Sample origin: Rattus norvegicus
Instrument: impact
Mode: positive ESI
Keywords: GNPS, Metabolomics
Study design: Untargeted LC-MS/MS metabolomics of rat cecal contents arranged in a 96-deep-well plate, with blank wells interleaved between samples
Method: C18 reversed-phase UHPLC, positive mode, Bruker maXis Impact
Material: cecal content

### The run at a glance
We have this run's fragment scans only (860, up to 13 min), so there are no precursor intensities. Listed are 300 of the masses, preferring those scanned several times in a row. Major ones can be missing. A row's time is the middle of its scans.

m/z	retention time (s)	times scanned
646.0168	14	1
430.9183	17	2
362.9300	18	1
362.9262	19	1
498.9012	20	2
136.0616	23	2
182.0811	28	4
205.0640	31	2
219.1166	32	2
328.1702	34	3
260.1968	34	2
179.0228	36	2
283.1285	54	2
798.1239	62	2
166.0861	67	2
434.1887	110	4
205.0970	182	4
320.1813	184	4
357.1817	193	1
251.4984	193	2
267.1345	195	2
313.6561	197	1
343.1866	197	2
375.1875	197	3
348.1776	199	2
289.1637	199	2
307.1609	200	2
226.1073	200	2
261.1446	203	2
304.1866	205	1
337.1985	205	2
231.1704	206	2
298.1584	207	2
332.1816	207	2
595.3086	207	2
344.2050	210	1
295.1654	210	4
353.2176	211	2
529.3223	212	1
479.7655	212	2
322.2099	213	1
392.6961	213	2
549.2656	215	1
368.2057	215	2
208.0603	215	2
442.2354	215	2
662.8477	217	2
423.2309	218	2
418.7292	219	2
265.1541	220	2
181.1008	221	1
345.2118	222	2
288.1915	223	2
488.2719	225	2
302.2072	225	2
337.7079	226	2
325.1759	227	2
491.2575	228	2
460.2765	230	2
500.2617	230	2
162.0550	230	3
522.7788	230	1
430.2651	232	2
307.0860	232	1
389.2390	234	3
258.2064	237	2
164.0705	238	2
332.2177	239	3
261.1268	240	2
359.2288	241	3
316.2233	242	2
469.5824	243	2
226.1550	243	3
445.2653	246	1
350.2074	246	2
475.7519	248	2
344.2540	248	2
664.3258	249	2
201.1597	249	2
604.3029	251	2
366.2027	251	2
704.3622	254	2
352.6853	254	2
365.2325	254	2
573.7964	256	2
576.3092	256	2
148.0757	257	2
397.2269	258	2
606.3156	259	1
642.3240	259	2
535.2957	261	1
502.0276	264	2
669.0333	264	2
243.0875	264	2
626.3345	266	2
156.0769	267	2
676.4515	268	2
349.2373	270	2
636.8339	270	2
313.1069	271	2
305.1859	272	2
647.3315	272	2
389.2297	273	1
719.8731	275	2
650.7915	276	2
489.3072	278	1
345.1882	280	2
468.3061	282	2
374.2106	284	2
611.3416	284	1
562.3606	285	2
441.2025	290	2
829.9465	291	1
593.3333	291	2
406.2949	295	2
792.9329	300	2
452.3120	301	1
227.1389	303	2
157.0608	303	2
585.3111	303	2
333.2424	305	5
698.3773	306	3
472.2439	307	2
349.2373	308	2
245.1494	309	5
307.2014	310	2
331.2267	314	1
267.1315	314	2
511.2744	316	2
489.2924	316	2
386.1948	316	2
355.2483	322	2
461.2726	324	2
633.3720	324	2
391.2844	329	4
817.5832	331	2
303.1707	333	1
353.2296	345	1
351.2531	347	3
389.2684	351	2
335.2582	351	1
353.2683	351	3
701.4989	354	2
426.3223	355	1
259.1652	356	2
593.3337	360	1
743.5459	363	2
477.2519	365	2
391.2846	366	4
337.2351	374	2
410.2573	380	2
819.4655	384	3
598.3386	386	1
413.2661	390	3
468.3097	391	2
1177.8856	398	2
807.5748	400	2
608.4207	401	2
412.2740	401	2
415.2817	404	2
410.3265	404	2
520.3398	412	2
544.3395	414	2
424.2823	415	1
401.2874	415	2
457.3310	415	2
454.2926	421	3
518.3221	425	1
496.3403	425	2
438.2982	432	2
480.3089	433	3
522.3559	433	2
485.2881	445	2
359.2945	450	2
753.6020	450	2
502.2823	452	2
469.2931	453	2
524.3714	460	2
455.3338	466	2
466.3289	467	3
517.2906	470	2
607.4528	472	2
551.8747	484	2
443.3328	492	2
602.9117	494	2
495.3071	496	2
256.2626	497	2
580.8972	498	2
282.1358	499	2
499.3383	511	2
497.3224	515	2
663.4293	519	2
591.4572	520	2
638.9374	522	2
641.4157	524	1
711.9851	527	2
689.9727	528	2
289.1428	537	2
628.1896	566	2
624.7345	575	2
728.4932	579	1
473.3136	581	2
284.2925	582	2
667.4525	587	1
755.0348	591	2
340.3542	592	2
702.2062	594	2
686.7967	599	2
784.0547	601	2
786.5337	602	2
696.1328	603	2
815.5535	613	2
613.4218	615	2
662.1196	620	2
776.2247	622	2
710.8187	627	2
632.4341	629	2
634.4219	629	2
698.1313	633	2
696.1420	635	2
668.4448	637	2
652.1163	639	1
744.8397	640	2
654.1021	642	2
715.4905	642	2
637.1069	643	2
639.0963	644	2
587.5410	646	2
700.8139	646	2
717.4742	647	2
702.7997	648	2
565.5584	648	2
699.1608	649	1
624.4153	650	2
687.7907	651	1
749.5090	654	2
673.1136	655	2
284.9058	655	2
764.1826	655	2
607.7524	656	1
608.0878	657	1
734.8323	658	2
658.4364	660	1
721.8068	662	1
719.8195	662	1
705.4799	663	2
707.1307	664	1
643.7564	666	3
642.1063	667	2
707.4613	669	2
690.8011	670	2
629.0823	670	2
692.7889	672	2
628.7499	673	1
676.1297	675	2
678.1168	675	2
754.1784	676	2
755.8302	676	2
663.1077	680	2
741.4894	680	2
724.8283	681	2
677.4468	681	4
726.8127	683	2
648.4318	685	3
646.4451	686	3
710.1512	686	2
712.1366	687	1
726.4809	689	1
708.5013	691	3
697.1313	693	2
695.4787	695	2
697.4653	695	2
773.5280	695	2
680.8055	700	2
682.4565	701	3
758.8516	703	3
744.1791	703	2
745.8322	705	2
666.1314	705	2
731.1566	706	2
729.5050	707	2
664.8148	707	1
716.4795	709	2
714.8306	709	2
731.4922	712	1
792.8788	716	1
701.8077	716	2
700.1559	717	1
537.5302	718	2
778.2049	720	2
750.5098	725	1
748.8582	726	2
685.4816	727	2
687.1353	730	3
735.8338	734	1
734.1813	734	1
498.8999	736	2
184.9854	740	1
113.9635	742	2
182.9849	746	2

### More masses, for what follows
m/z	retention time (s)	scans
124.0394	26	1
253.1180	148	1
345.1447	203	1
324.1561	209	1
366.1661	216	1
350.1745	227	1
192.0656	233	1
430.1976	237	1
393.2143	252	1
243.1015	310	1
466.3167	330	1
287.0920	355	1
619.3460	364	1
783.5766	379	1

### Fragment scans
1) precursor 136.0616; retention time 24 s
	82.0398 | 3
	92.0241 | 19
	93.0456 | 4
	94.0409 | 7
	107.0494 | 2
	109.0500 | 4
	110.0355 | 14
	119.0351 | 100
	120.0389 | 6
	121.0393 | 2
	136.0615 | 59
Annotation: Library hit: Adenine; C5H5N5; [M+H]+; Nc1ncnc2[nH]cnc12. (Organoheterocyclic compounds > Imidazopyrimidines).
Peak assignments:
- 136.0615 = precursor
- 119.0351 = C5H3N4+
- 109.0500 = C4H5N4+
- 94.0409 = C4H4N3+
- 92.0241 = C4H2N3+
- 82.0398 = C3H4N3+

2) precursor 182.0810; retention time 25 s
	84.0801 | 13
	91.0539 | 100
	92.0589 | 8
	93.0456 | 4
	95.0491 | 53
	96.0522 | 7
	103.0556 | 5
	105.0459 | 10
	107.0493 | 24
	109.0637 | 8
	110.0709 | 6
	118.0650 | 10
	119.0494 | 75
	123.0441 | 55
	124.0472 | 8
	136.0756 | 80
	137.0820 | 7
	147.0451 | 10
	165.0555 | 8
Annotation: [M+H]+, C9H11NO3, NC(Cc1ccc(O)cc1)C(=O)O, Tyrosine [level 2]. Belongs to Organic acids and derivatives > Carboxylic acids and derivatives.
Peak assignments:
- 165.0555 = C9H9O3+
- 136.0756 = C8H10NO+ tyrosine immonium
- 123.0441 = C7H7O2+
- 119.0494 = C8H7O+
- 118.0650 = C8H8N+
- 107.0493 = C7H7O+ hydroxybenzyl
- 95.0491 = C6H7O+ (*c1ccc(O)cc1)
- 91.0539 = C7H7+ benzyl/tropylium

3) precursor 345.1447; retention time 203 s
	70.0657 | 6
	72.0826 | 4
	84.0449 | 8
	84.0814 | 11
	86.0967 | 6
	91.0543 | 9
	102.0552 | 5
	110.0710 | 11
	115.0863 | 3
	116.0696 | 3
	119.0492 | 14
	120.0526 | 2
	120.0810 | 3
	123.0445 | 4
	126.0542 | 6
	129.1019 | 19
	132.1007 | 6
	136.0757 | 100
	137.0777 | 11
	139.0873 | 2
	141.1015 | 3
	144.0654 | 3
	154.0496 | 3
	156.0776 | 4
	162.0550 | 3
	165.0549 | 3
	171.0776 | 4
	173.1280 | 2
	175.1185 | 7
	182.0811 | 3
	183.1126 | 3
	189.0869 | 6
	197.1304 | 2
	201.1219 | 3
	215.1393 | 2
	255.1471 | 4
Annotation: [M+H]+ of C18H20N2O5; a weak lead is Tyr-Tyr, NC(Cc1ccc(O)cc1)C(=O)NC(Cc1ccc(O)cc1)C(=O)O or something close to it. Likely class: Carboxylic acids and derivatives.
Peak assignments:
- 189.0869 = C7H13N2O4+
- 136.0757 = C8H10NO+
- 129.1019 = C6H13N2O+
- 126.0542 = C6H8NO2+
- 119.0492 = C8H7O+
- 102.0552 = C4H8NO2+
- 91.0543 = C7H7+
- 86.0967 = C5H12N+
- 84.0814 = C5H10N+
- 84.0449 = C4H6NO+
- 70.0657 = C4H8N+

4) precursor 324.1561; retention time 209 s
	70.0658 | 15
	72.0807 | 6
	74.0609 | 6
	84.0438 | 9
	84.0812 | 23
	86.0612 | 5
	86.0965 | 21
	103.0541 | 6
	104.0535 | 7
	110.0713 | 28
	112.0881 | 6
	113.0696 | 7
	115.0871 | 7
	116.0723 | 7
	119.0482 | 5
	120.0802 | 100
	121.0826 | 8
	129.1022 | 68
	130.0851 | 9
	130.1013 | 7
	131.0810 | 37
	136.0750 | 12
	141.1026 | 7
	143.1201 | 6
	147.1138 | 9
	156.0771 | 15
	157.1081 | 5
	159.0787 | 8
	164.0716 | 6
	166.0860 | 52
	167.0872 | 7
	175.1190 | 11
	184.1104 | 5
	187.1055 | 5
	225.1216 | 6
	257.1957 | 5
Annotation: [M+H]+ of C15H21N3O5; a weak lead is Ala-Phe-Ser, CC(N)C(=O)NC(Cc1ccccc1)C(=O)NC(CO)C(=O)O or something close to it.
Peak assignments:
- 166.0860 = C9H12NO2+
- 156.0771 = C6H10N3O2+
- 141.1026 = C7H13N2O+
- 136.0750 = C8H10NO+
- 131.0810 = C5H11N2O2+
- 129.1022 = C6H13N2O+
- 120.0802 = C8H10N+
- 119.0482 = C8H7O+
- 115.0871 = C5H11N2O+
- 110.0713 = C5H8N3+
- 103.0541 = C8H7+
- 86.0965 = C5H12N+
- 84.0812 = C5H10N+
- 84.0438 = C4H6NO+
- 74.0609 = C3H8NO+
- 72.0807 = C4H10N+
- 70.0658 = C4H8N+

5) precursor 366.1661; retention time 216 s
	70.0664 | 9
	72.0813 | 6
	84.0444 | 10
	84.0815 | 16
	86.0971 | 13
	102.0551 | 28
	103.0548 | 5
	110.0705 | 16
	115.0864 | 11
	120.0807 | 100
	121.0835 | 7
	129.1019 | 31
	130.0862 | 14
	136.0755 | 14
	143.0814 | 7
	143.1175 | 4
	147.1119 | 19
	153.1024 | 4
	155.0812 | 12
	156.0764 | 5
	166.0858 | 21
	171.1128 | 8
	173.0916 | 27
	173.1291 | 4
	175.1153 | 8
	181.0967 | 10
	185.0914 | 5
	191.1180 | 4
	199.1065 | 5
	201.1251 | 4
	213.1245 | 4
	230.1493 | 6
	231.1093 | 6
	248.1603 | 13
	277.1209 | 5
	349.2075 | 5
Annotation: [M+H]+ of C17H23N3O6; a weak lead is Ala-Phe-Glu, CC(N)C(=O)NC(Cc1ccccc1)C(=O)NC(CCC(=O)O)C(=O)O or something close to it.
Peak assignments:
- 230.1493 = C10H20N3O3+
- 191.1180 = C11H15N2O+
- 185.0914 = C8H13N2O3+
- 181.0967 = C9H13N2O2+
- 173.1291 = C8H17N2O2+
- 173.0916 = C7H13N2O3+
- 171.1128 = C8H15N2O2+
- 166.0858 = C9H12NO2+
- 156.0764 = C6H10N3O2+
- 155.0812 = C7H11N2O2+
- 147.1119 = C6H15N2O2+
- 143.0814 = C6H11N2O2+
- 136.0755 = C8H10NO+
- 130.0862 = C6H12NO2+
- 129.1019 = C6H13N2O+
- 120.0807 = C8H10N+
- 115.0864 = C5H11N2O+
- 110.0705 = C5H8N3+
- 103.0548 = C8H7+
- 102.0551 = C4H8NO2+
- 86.0971 = C5H12N+
- 84.0815 = C5H10N+
- 84.0444 = C4H6NO+
- 72.0813 = C4H10N+

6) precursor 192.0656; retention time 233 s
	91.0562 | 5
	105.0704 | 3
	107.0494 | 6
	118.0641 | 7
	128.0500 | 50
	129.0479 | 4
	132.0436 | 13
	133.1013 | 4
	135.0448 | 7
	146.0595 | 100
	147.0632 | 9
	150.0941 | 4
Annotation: (2-oxo-2,3-dihydro-1H-indol-3-yl)acetic acid, C10H9NO3, [M+H]+, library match (level 2). SMILES O=C(O)CC1C(O)=Nc2ccccc21 The isomer 2-oxo-1,2,3,4-tetrahydroquinoline-4-carboxylic acid (O=C1CC(C(=O)O)c2ccccc2N1) fits about as well. Class: Indoles and derivatives.
Peak assignments:
- 146.0595 = C9H8NO+
- 132.0436 = C8H6NO+
- 128.0500 = C9H6N+
- 118.0641 = C8H8N+

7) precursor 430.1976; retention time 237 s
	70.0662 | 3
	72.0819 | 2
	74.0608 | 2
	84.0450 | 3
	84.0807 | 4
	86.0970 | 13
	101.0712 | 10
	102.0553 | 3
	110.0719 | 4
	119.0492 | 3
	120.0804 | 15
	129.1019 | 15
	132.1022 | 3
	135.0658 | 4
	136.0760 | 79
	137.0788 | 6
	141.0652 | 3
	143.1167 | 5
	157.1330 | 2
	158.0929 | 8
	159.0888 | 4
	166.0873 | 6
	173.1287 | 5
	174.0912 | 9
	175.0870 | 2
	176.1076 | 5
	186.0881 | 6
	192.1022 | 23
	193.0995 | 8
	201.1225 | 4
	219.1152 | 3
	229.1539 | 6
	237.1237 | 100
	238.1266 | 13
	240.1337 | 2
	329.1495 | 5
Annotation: Likely Thr-Tyr-Phe, CC(O)C(N)C(=O)NC(Cc1ccc(O)cc1)C(=O)NC(Cc1ccccc1)C(=O)O or a close isomer (C22H27N3O6, [M+H]+).
Peak assignments:
- 329.1495 = C18H21N2O4+
- 237.1237 = C12H17N2O3+
- 229.1539 = C11H21N2O3+
- 192.1022 = C11H14NO2+
- 186.0881 = C7H12N3O3+
- 176.1076 = C11H14NO+
- 174.0912 = C11H12NO+
- 173.1287 = C8H17N2O2+
- 158.0929 = C6H12N3O2+
- 136.0760 = C8H10NO+
- 135.0658 = C5H11O4+
- 129.1019 = C6H13N2O+
- 120.0804 = C8H10N+
- 110.0719 = C5H8N3+
- 101.0712 = C4H9N2O+
- 86.0970 = C5H12N+

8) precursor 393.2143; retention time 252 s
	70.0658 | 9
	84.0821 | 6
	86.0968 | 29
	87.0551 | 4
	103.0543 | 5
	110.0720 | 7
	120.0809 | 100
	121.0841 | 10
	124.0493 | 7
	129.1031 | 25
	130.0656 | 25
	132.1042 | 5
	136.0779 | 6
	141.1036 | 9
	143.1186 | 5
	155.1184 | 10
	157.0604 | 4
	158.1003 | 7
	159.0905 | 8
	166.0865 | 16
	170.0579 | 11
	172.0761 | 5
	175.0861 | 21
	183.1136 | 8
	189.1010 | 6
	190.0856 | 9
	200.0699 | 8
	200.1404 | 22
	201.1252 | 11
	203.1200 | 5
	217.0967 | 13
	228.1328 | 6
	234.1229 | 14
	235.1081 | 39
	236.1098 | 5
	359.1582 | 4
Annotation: [M+H]+ of C19H28N4O5; a weak lead is Leu-Asn-Phe, CC(C)CC(N)C(=O)NC(CC(N)=O)C(=O)NC(Cc1ccccc1)C(=O)O or something close to it. Likely class: Polypeptides.
Peak assignments:
- 235.1081 = C12H15N2O3+
- 234.1229 = C12H16N3O2+
- 217.0967 = C12H13N2O2+
- 201.1252 = C12H15N3+•
- 200.0699 = C12H10NO2+
- 190.0856 = C11H12NO2+
- 183.1136 = C9H15N2O2+
- 175.0861 = C10H11N2O+
- 172.0761 = C11H10NO+
- 166.0865 = C9H12NO2+
- 157.0604 = C6H9N2O3+
- 155.1184 = C8H15N2O+
- 143.1186 = C7H15N2O+
- 130.0656 = C9H8N+
- 129.1031 = C6H13N2O+
- 120.0809 = C8H10N+
- 110.0720 = C5H8N3+
- 103.0543 = C8H7+
- 87.0551 = C3H7N2O+
- 86.0968 = C5H12N+
- 70.0658 = C4H8N+

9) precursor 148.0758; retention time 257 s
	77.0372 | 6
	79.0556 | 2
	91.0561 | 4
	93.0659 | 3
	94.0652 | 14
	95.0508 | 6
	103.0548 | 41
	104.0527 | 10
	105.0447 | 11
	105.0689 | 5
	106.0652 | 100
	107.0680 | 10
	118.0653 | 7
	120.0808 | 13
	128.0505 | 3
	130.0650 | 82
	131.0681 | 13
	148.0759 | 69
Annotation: [M+H]+ of C9H9NO, probably O=C1CCc2ccccc2N1. Likely class: Quinolines and derivatives.
Peak assignments:
- 148.0759 = precursor
- 130.0650 = C9H8N+
- 120.0808 = C8H10N+
- 118.0653 = C8H8N+
- 106.0652 = C7H8N+
- 105.0689 = C8H9+
- 103.0548 = C8H7+
- 94.0652 = C6H8N+
Candidates for C9H9NO [M+H]+, with the chance of each:
- O=C1CCc2ccccc2N1, p=0.82
- something else, p=0.18

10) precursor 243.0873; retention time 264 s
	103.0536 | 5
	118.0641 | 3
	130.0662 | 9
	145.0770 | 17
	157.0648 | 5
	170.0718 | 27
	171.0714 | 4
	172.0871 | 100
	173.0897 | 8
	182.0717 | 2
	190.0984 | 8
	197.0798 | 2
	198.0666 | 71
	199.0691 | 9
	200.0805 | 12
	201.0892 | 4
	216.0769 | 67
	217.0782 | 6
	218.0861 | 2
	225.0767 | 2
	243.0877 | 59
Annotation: lumichrome, C12H10N4O2, [M+H]+, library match (level 2). SMILES c1(=O)[nH]c(=O)[nH]c2nc3cc(C)c(C)cc3nc12. Compound class: Organoheterocyclic compounds / Pteridines and derivatives.
Peak assignments:
- 243.0877 = precursor
- 216.0769 = C11H10N3O2+
- 198.0666 = C11H8N3O+
- 182.0717 = C11H8N3+
- 172.0871 = C10H10N3+
- 170.0718 = C10H8N3+
- 145.0770 = C9H9N2+
- 118.0641 = C8H8N+
- 103.0536 = C8H7+

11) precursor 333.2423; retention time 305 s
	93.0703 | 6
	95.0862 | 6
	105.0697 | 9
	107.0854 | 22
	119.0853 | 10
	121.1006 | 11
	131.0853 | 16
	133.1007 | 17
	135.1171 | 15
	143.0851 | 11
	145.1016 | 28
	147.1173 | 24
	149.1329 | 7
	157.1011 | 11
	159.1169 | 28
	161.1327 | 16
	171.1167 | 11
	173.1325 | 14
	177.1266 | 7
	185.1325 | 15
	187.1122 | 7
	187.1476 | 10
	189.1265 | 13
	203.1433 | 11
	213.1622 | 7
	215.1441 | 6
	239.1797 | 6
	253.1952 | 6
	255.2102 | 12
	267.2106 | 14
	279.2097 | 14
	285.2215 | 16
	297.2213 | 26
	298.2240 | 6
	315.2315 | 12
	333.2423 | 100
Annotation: C21H32O3, [M+H]+: Alfaxalone or an isomer (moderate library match). CC(=O)C1CCC2C3CCC4CC(O)CCC4(C)C3C(=O)CC12C. (Lipids and lipid-like molecules / Steroids and steroid derivatives).
Peak assignments:
- 333.2423 = precursor
- 297.2213 = C21H29O+
- 253.1952 = C19H25+
- 239.1797 = C18H23+
- 189.1265 = C13H17O+
- 187.1122 = C13H15O+
- 185.1325 = C14H17+
- 173.1325 = C13H17+
- 171.1167 = C13H15+
- 159.1169 = C12H15+
- 157.1011 = C12H13+
- 149.1329 = C11H17+
- 147.1173 = C11H15+
- 145.1016 = C11H13+
- 143.0851 = C11H11+
- 135.1171 = C10H15+
- 133.1007 = C10H13+
- 131.0853 = C10H11+
- 121.1006 = C9H13+
- 119.0853 = C9H11+
- 107.0854 = C8H11+
- 105.0697 = C8H9+
- 95.0862 = C7H11+

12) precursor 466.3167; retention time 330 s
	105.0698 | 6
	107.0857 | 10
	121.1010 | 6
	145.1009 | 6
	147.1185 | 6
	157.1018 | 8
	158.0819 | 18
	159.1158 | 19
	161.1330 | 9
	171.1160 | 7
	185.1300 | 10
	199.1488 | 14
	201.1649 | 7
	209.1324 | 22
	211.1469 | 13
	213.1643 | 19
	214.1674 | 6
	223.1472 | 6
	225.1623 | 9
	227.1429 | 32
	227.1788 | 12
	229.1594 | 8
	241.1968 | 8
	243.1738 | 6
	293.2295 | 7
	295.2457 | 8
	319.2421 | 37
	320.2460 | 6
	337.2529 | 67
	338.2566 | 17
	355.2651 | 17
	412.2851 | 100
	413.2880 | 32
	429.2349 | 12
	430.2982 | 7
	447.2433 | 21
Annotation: [M+H]+ of C26H43NO6, probably glycocholic acid, CC(CCC(=O)NCC(=O)O)C1CCC2C3C(O)CC4CC(O)CCC4(C)C3CC(O)C12C. Likely class: Steroids and steroid derivatives.
Peak assignments:
- 412.2851 = C26H38NO3+
- 337.2529 = C24H33O+
- 319.2421 = C24H31+
- 243.1738 = C17H23O+
- 229.1594 = C16H21O+
- 227.1788 = C17H23+
- 227.1429 = C16H19O+
- 223.1472 = C17H19+
- 213.1643 = C16H21+
- 209.1324 = C16H17+
- 199.1488 = C15H19+
- 171.1160 = C13H15+
- 161.1330 = C12H17+
- 159.1158 = C12H15+
- 158.0819 = C7H12NO3+ (*C(C)CCC(=O)NCC(=O)O)
- 157.1018 = C12H13+
- 145.1009 = C11H13+
- 121.1010 = C9H13+
- 107.0857 = C8H11+
- 105.0698 = C8H9+
Candidates for C26H43NO6 [M+H]+, with the chance of each:
- glycocholic acid, CC(CCC(=O)NCC(=O)O)C1CCC2C3C(O)CC4CC(O)CCC4(C)C3CC(O)C12C, p=0.86
- something else, p=0.14

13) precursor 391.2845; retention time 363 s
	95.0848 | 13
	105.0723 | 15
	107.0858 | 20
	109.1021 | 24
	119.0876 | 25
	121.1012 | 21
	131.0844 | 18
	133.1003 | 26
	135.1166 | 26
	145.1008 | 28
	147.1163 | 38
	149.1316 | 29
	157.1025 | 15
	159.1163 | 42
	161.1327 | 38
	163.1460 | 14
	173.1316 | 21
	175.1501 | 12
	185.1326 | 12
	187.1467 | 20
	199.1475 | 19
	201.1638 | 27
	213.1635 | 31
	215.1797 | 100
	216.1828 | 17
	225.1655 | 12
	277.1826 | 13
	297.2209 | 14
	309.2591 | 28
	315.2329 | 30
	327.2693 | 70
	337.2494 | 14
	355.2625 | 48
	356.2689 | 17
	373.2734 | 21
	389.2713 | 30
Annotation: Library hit: 12-Ketolithocholic acid; C24H38O4; [M+H]+; CC(CCC(=O)O)C1CCC2C3CCC4CC(O)CCC4(C)C3CC(=O)C12C. Regioisomers cannot be ruled out by MS2. Class: Steroids and steroid derivatives.
Peak assignments:
- 373.2734 = C24H37O3+
- 355.2625 = C24H35O2+
- 327.2693 = C23H35O+
- 215.1797 = C16H23+
- 213.1635 = C16H21+
- 201.1638 = C15H21+
- 199.1475 = C15H19+
- 185.1326 = C14H17+
- 173.1316 = C13H17+
- 161.1327 = C12H17+
- 159.1163 = C12H15+
- 149.1316 = C11H17+
- 147.1163 = C11H15+
- 145.1008 = C11H13+
- 135.1166 = C10H15+
- 133.1003 = C10H13+
- 121.1012 = C9H13+
- 109.1021 = C8H13+
- 107.0858 = C8H11+
- 95.0848 = C7H11+

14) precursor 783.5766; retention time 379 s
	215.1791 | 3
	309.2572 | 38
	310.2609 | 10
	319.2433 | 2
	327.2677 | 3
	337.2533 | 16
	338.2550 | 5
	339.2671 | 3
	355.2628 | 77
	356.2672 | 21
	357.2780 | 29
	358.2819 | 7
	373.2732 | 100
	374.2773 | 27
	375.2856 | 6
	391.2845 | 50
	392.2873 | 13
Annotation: [M+H]+ of C48H78O8; a weak lead is CC(CCC(=O)O)C1CCC2C3C(O)CC4CC(OC(=O)CCC(C)C5CCC6C7C(O)CC8CC(O)CCC8(C)C7CC(O)C56C)CCC4(C)C3CCC12C or something close to it. This scan alone may not settle the call.
Peak assignments:
- 391.2845 = C24H39O4+
- 373.2732 = C24H37O3+
- 357.2780 = C24H37O2+
- 355.2628 = C24H35O2+
- 337.2533 = C24H33O+
- 309.2572 = C23H33+
Candidates for C48H78O8 [M+H]+, with the chance of each:
- CC(CCC(=O)O)C1CCC2C3C(O)CC4CC(OC(=O)CCC(C)C5CCC6C7C(O)CC8CC(O)CCC8(C)C7CC(O)C56C)CCC4(C)C3CCC12C, p=0.27
- CC(CCC(=O)OC1CCC2(C)C(C1)CC(O)C1C2CC(O)C2(C)C(C(C)CCC(=O)O)CCC12)C1CCC2C3CCC4CC(O)CCC4(C)C3CC(O)C12C, p=0.07
- CC(CCC(=O)OC1CCC2(C)C(C1)CC(O)C1C2CC(O)C2(C)C(C(C)CCC(=O)O)CCC12)C1CCC2C3C(O)CC4CC(O)CCC4(C)C3CCC12C, p=0.05
- something else, p=0.61

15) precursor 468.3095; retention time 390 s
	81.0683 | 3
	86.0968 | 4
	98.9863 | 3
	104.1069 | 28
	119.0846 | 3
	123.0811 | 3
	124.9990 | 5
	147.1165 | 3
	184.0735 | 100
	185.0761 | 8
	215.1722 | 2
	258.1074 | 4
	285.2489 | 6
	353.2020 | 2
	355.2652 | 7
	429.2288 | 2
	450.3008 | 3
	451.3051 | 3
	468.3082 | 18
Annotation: Level 3: LPC 14:0 | C22H46NO7P | [M+H]+.
Peak assignments:
- 468.3082 = precursor
- 184.0735 = C5H15NO4P+
- 124.9990 = C2H6O4P+
- 104.1069 = C5H14NO+
- 86.0968 = C5H12N+

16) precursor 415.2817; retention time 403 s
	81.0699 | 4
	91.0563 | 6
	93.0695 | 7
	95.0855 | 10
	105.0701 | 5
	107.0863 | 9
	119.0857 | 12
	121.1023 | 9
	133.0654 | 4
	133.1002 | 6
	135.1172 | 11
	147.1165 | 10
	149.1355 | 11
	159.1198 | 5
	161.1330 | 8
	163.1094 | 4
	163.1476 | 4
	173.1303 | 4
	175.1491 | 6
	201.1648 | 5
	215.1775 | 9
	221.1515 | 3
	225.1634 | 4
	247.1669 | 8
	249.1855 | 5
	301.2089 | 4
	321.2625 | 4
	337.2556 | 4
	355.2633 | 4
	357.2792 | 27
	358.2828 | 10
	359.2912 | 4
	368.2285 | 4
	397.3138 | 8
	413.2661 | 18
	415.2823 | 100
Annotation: [M+Na]+ of C24H40O4. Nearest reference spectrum ChenoDeoxyCholic acid, CC(CCC(=O)O)C1CCC2C3C(O)CC4CC(O)CCC4(C)C3CCC12C; the fit is partial, so an isomer is as likely. Ambiguous: CC(CCC(=O)O)C1CCC2C3CCC4C(O)C(O)CCC4(C)C3CCC12C fits too. Class: Steroids and steroid derivatives.
Peak assignments:
- 415.2823 = precursor
- 357.2792 = C24H37O2+
- 249.1855 = C16H25O2+
- 247.1669 = C14H24NaO2+
- 221.1515 = C12H22NaO2+
- 163.1476 = C12H19+
- 161.1330 = C12H17+
- 147.1165 = C11H15+
- 135.1172 = C10H15+
- 133.1002 = C10H13+
- 119.0857 = C9H11+
- 107.0863 = C8H11+
- 105.0701 = C8H9+
- 95.0855 = C7H11+

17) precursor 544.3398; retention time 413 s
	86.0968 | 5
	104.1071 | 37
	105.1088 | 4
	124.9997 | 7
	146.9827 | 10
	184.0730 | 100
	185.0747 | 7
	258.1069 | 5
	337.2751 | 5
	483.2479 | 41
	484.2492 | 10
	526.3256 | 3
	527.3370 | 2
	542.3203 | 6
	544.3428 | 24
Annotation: Likely the lipid LPC 20:4 (C28H50NO7P, [M+H]+).
Peak assignments:
- 544.3428 = precursor
- 184.0730 = C5H15NO4P+
- 124.9997 = C2H6O4P+
- 104.1071 = C5H14NO+
- 86.0968 = C5H12N+

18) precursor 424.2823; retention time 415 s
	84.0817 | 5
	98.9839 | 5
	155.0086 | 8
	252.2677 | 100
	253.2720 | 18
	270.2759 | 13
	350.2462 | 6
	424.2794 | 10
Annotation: Likely the lipid LPE O-15:1 (C20H42NO6P, [M+H]+).
Peak assignments:
- 424.2794 = precursor
- 350.2462 = C17H37NO4P+
- 252.2677 = C17H34N+
- 98.9839 = H4O4P+
- 84.0817 = C5H10N+

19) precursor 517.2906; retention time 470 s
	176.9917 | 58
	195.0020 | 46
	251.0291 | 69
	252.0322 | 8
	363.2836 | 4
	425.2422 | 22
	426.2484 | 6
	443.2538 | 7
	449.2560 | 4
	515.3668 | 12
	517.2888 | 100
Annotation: A weak lead: LPG O-18:2, C24H47O8P, [M+Na]+.
Peak assignments:
- 517.2888 = precursor
- 443.2538 = C21H41NaO6P+
- 425.2422 = C21H39NaO5P+
- 251.0291 = C6H13NaO7P+
- 195.0020 = C3H9NaO6P+
- 176.9917 = C3H7NaO5P+

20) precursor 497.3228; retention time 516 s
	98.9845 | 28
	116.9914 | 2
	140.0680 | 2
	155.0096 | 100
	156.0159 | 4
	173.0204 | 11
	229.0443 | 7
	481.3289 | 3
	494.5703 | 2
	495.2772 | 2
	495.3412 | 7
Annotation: Lipid LPG O-18:1 (C24H49O8P, [M+H]+); chains and positions are not fixed.
Peak assignments:
- 173.0204 = C3H10O6P+
- 155.0096 = C3H8O5P+
- 98.9845 = H4O4P+

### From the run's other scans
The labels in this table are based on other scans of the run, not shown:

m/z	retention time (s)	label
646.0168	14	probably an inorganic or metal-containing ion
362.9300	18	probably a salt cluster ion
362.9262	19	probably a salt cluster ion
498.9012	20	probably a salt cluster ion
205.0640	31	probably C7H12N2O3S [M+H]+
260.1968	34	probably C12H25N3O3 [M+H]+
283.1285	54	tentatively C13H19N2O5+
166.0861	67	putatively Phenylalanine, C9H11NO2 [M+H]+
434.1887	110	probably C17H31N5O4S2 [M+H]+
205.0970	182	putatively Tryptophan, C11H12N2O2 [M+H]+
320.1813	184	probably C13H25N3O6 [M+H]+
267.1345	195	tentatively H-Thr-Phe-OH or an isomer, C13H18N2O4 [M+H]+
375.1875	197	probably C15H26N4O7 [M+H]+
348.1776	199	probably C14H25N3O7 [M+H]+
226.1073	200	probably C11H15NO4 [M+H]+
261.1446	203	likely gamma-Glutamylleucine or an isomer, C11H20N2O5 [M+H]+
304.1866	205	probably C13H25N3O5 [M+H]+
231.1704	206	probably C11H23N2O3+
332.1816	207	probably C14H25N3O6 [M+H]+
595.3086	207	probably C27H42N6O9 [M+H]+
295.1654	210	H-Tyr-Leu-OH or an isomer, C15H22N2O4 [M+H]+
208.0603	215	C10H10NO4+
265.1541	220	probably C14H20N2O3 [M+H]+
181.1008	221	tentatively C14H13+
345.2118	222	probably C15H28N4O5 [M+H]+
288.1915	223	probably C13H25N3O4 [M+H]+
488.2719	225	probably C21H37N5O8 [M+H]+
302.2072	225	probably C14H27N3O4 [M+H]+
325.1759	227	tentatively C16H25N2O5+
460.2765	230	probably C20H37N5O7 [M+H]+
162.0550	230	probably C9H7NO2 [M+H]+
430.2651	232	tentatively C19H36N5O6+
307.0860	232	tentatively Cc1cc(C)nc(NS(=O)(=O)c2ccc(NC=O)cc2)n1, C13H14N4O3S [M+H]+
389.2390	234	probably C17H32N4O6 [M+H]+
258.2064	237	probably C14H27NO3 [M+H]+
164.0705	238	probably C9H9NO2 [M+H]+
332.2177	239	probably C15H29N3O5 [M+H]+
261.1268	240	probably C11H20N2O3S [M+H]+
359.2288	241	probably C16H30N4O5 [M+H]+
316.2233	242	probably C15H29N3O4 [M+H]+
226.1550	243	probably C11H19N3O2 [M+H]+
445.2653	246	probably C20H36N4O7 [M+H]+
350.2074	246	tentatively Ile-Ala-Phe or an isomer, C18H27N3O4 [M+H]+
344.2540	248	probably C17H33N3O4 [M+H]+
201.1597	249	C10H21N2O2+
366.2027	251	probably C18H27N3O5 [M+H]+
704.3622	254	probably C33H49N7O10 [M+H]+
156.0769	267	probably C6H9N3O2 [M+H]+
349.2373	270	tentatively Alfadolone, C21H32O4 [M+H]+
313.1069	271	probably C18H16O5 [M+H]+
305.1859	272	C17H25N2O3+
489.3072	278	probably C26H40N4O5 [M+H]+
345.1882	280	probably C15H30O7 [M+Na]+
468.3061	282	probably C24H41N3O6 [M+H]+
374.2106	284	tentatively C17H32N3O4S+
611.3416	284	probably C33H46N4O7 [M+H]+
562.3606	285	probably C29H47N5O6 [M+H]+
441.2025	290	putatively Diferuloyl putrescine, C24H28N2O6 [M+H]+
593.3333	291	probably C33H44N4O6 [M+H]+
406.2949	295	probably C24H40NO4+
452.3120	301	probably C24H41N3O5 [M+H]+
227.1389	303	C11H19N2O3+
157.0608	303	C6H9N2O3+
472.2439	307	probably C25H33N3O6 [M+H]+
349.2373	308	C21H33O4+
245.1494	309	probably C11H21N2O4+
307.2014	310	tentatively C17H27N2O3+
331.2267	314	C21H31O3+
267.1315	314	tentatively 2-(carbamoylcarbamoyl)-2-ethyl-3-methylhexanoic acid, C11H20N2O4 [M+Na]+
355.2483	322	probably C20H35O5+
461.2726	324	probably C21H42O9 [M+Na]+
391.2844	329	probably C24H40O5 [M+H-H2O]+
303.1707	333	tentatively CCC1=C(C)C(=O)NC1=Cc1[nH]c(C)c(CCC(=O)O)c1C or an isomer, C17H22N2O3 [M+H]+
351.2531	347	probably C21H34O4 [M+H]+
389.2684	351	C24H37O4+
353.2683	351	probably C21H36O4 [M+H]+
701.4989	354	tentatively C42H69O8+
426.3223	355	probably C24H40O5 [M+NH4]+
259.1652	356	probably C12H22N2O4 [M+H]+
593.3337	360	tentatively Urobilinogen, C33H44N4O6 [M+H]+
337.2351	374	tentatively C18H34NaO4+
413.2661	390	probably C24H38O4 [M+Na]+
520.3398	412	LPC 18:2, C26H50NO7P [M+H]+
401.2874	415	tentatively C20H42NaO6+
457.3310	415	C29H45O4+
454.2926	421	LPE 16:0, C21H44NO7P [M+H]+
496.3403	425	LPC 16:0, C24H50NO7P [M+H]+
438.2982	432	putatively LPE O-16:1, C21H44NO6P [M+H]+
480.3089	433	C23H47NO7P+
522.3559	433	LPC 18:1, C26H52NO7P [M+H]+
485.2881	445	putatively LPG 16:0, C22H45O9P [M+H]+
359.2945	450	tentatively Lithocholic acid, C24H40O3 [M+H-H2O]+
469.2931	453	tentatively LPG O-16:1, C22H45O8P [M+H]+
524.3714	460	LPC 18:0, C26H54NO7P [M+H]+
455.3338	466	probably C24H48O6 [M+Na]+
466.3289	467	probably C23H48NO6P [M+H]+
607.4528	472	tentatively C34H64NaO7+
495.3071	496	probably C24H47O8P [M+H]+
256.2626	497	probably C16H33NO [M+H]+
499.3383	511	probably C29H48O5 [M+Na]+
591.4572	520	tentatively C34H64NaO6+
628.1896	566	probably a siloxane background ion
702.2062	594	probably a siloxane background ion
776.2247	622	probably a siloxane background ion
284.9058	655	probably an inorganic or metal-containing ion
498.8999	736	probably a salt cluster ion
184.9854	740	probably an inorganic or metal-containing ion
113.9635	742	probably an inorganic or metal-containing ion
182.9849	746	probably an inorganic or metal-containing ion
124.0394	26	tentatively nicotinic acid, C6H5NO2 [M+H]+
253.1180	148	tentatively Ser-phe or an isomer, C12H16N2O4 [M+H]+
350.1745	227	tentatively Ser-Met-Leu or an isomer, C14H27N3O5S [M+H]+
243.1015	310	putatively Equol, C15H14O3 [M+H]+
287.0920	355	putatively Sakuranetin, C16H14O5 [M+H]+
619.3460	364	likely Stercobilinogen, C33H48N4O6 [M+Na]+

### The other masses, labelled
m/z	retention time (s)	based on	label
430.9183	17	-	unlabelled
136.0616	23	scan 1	putatively Adenine, C5H5N5 [M+H]+
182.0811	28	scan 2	putatively Tyrosine, C9H11NO3 [M+H]+
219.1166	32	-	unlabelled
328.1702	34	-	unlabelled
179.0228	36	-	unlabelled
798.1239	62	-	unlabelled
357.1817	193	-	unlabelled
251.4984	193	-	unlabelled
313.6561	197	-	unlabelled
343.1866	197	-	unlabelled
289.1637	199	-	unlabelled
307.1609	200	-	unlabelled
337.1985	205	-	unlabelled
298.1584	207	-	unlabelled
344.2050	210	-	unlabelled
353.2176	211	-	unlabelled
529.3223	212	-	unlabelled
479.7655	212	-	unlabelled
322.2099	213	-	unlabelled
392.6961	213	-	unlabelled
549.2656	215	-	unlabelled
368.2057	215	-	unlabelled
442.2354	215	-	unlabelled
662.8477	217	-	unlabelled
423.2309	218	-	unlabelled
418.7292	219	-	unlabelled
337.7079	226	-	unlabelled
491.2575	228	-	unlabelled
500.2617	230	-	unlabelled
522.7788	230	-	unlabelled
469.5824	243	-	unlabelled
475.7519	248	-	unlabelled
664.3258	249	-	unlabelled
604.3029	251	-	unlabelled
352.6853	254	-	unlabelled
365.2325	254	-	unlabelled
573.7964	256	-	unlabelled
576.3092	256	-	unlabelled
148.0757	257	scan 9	likely O=C1CCc2ccccc2N1, C9H9NO [M+H]+
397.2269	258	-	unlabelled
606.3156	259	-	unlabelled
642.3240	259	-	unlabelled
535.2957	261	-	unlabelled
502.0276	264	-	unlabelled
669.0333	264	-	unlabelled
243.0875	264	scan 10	putatively lumichrome, C12H10N4O2 [M+H]+
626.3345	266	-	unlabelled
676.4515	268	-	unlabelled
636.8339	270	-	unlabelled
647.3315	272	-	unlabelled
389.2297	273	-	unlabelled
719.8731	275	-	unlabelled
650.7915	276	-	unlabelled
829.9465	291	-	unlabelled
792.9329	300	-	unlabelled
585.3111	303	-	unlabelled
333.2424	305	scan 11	tentatively Alfaxalone or an isomer, C21H32O3 [M+H]+
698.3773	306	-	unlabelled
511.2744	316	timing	probably [2M+Na]+ of the molecule that gives 267.1315 (C11H20N2O4)
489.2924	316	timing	probably [2M+H]+ of the molecule that gives 267.1315 (C11H20N2O4)
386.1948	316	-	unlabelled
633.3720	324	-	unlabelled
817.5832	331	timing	probably [2M+H]+ of the molecule that gives 391.2844 (C24H40O5)
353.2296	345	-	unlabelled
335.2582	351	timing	probably [M+H-H2O]+ of the molecule that gives 353.2683 (C21H36O4)
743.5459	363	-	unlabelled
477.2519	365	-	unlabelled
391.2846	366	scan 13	putatively 12-Ketolithocholic acid, C24H38O4 [M+H]+
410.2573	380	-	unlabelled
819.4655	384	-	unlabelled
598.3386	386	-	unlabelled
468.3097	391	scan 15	LPC 14:0, C22H46NO7P [M+H]+
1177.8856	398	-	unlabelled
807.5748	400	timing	probably [2M+Na]+ of the molecule that gives 415.2817 (tentatively ChenoDeoxyCholic acid or an isomer)
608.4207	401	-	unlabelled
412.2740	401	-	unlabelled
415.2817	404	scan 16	tentatively ChenoDeoxyCholic acid or an isomer, C24H40O4 [M+Na]+
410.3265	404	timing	probably [M+NH4]+ of the molecule that gives 415.2817 (tentatively ChenoDeoxyCholic acid or an isomer)
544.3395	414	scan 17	likely LPC 20:4, C28H50NO7P [M+H]+
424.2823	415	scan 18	likely LPE O-15:1, C20H42NO6P [M+H]+
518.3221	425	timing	probably [M+Na]+ of the molecule that gives 496.3403 (LPC 16:0)
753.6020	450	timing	probably [2M+H]+ of the molecule that gives 359.2945 (tentatively Lithocholic acid)
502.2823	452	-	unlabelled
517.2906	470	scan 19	tentatively LPG O-18:2, C24H47O8P [M+Na]+
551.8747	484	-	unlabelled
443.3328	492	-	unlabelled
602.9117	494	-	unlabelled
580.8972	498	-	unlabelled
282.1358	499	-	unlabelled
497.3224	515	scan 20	LPG O-18:1, C24H49O8P [M+H]+
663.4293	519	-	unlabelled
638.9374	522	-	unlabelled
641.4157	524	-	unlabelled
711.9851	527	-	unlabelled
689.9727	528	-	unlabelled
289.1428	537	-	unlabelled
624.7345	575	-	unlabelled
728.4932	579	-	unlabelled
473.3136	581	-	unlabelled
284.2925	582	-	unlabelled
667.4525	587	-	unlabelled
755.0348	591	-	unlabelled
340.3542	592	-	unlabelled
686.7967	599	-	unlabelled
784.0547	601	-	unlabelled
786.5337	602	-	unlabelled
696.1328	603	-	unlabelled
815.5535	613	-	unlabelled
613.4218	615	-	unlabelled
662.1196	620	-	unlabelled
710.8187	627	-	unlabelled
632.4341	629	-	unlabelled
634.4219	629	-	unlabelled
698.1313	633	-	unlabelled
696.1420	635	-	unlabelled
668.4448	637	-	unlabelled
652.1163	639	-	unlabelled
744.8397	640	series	likely an ethoxylated polymer, one of a series with steps of C2H4O
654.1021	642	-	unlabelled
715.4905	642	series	likely an ethoxylated polymer, one of a series with steps of C2H4O
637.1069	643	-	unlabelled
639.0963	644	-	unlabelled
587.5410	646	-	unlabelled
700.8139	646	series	likely an ethoxylated polymer, one of a series with steps of C2H4O
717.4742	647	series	likely an ethoxylated polymer, one of a series with steps of C2H4O
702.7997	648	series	likely an ethoxylated polymer, one of a series with steps of C2H4O
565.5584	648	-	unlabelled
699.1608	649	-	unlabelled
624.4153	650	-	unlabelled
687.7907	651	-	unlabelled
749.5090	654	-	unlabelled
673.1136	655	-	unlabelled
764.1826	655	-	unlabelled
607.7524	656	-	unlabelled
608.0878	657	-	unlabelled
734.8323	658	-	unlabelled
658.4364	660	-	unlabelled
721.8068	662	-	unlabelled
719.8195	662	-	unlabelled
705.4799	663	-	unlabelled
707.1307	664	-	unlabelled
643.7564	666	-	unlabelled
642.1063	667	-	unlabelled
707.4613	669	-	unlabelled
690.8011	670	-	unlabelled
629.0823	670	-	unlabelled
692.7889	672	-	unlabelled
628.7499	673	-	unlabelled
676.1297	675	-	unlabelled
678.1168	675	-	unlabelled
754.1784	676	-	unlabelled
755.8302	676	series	likely an ethoxylated polymer, one of a series with steps of C2H4O
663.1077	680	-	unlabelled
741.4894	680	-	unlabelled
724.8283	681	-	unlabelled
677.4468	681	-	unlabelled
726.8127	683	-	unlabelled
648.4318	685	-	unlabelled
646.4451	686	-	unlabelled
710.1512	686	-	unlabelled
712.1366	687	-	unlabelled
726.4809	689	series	likely an ethoxylated polymer, one of a series with steps of C2H4O
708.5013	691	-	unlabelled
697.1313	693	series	likely an ethoxylated polymer, one of a series with steps of C2H4O
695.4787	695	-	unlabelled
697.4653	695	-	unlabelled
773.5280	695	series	likely an ethoxylated polymer, one of a series with steps of C2H4O
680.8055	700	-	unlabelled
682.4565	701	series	likely an ethoxylated polymer, one of a series with steps of C2H4O
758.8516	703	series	likely an ethoxylated polymer, one of a series with steps of C2H4O
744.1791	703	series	likely an ethoxylated polymer, one of a series with steps of C2H4O
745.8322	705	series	likely an ethoxylated polymer, one of a series with steps of C2H4O
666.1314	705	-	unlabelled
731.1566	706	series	likely an ethoxylated polymer, one of a series with steps of C2H4O
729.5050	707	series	likely an ethoxylated polymer, one of a series with steps of C2H4O
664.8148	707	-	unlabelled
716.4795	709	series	likely an ethoxylated polymer, one of a series with steps of C2H4O
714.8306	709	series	likely an ethoxylated polymer, one of a series with steps of C2H4O
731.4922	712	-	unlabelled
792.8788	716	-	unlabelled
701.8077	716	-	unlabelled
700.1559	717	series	likely an ethoxylated polymer, one of a series with steps of C2H4O
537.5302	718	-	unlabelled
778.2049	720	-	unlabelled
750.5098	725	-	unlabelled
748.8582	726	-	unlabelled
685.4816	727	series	likely an ethoxylated polymer, one of a series with steps of C2H4O
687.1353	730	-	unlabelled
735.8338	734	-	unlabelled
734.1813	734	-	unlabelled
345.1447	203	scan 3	tentatively Tyr-Tyr or an isomer, C18H20N2O5 [M+H]+
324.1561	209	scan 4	tentatively Ala-Phe-Ser or an isomer, C15H21N3O5 [M+H]+
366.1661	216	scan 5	tentatively Ala-Phe-Glu or an isomer, C17H23N3O6 [M+H]+
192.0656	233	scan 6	putatively (2-oxo-2,3-dihydro-1H-indol-3-yl)acetic acid or an isomer, C10H9NO3 [M+H]+
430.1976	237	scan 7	likely Thr-Tyr-Phe or an isomer, C22H27N3O6 [M+H]+
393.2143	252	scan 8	tentatively Leu-Asn-Phe or an isomer, C19H28N4O5 [M+H]+
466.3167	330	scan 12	likely glycocholic acid, C26H43NO6 [M+H]+
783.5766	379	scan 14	tentatively CC(CCC(=O)O)C1CCC2C3C(O)CC4CC(OC(=O)CCC(C)C5CCC6C7C(O)CC8CC(O)CCC8(C)C7CC(O)C56C)CCC4(C)C3CCC12C or an isomer, C48H78O8 [M+H]+

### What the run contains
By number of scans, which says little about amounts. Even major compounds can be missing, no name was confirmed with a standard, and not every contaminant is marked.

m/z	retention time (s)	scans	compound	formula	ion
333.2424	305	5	tentatively Alfaxalone or an isomer	C21H32O3	[M+H]+
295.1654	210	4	H-Tyr-Leu-OH or an isomer	C15H22N2O4	[M+H]+
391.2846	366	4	putatively 12-Ketolithocholic acid	C24H38O4	[M+H]+
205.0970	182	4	putatively Tryptophan	C11H12N2O2	[M+H]+
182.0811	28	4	putatively Tyrosine	C9H11NO3	[M+H]+
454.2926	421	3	LPE 16:0	C21H44NO7P	[M+H]+
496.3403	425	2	LPC 16:0	C24H50NO7P	[M+H]+
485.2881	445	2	putatively LPG 16:0	C22H45O9P	[M+H]+
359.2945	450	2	tentatively Lithocholic acid	C24H40O3	[M+H-H2O]+
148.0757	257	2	likely O=C1CCc2ccccc2N1	C9H9NO	[M+H]+
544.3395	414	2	likely LPC 20:4	C28H50NO7P	[M+H]+
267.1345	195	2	tentatively H-Thr-Phe-OH or an isomer	C13H18N2O4	[M+H]+
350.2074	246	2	tentatively Ile-Ala-Phe or an isomer	C18H27N3O4	[M+H]+
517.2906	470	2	tentatively LPG O-18:2	C24H47O8P	[M+Na]+
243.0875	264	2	putatively lumichrome	C12H10N4O2	[M+H]+
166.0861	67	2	putatively Phenylalanine	C9H11NO2	[M+H]+
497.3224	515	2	LPG O-18:1	C24H49O8P	[M+H]+
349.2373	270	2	tentatively Alfadolone	C21H32O4	[M+H]+
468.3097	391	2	LPC 14:0	C22H46NO7P	[M+H]+
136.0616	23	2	putatively Adenine	C5H5N5	[M+H]+
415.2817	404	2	tentatively ChenoDeoxyCholic acid or an isomer	C24H40O4	[M+Na]+
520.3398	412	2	LPC 18:2	C26H50NO7P	[M+H]+
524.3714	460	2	LPC 18:0	C26H54NO7P	[M+H]+
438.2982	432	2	putatively LPE O-16:1	C21H44NO6P	[M+H]+
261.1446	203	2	likely gamma-Glutamylleucine or an isomer	C11H20N2O5	[M+H]+
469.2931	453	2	tentatively LPG O-16:1	C22H45O8P	[M+H]+
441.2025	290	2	putatively Diferuloyl putrescine	C24H28N2O6	[M+H]+
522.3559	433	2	LPC 18:1	C26H52NO7P	[M+H]+
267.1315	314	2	tentatively 2-(carbamoylcarbamoyl)-2-ethyl-3-methylhexanoic acid	C11H20N2O4	[M+Na]+
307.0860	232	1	tentatively Cc1cc(C)nc(NS(=O)(=O)c2ccc(NC=O)cc2)n1	C13H14N4O3S	[M+H]+
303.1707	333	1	tentatively CCC1=C(C)C(=O)NC1=Cc1[nH]c(C)c(CCC(=O)O)c1C or an isomer	C17H22N2O3	[M+H]+
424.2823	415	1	likely LPE O-15:1	C20H42NO6P	[M+H]+
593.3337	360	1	tentatively Urobilinogen	C33H44N4O6	[M+H]+
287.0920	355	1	putatively Sakuranetin	C16H14O5	[M+H]+
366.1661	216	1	tentatively Ala-Phe-Glu or an isomer	C17H23N3O6	[M+H]+
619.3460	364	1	likely Stercobilinogen	C33H48N4O6	[M+Na]+
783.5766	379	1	tentatively CC(CCC(=O)O)C1CCC2C3C(O)CC4CC(OC(=O)CCC(C)C5CCC6C7C(O)CC8CC(O)CCC8(C)C7CC(O)C56C)CCC4(C)C3CCC12C or an isomer	C48H78O8	[M+H]+
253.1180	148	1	tentatively Ser-phe or an isomer	C12H16N2O4	[M+H]+
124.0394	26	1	tentatively nicotinic acid	C6H5NO2	[M+H]+
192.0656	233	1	putatively (2-oxo-2,3-dihydro-1H-indol-3-yl)acetic acid or an isomer	C10H9NO3	[M+H]+
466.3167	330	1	likely glycocholic acid	C26H43NO6	[M+H]+
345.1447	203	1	tentatively Tyr-Tyr or an isomer	C18H20N2O5	[M+H]+
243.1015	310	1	putatively Equol	C15H14O3	[M+H]+
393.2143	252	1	tentatively Leu-Asn-Phe or an isomer	C19H28N4O5	[M+H]+
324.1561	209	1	tentatively Ala-Phe-Ser or an isomer	C15H21N3O5	[M+H]+
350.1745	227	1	tentatively Ser-Met-Leu or an isomer	C14H27N3O5S	[M+H]+
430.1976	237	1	likely Thr-Tyr-Phe or an isomer	C22H27N3O6	[M+H]+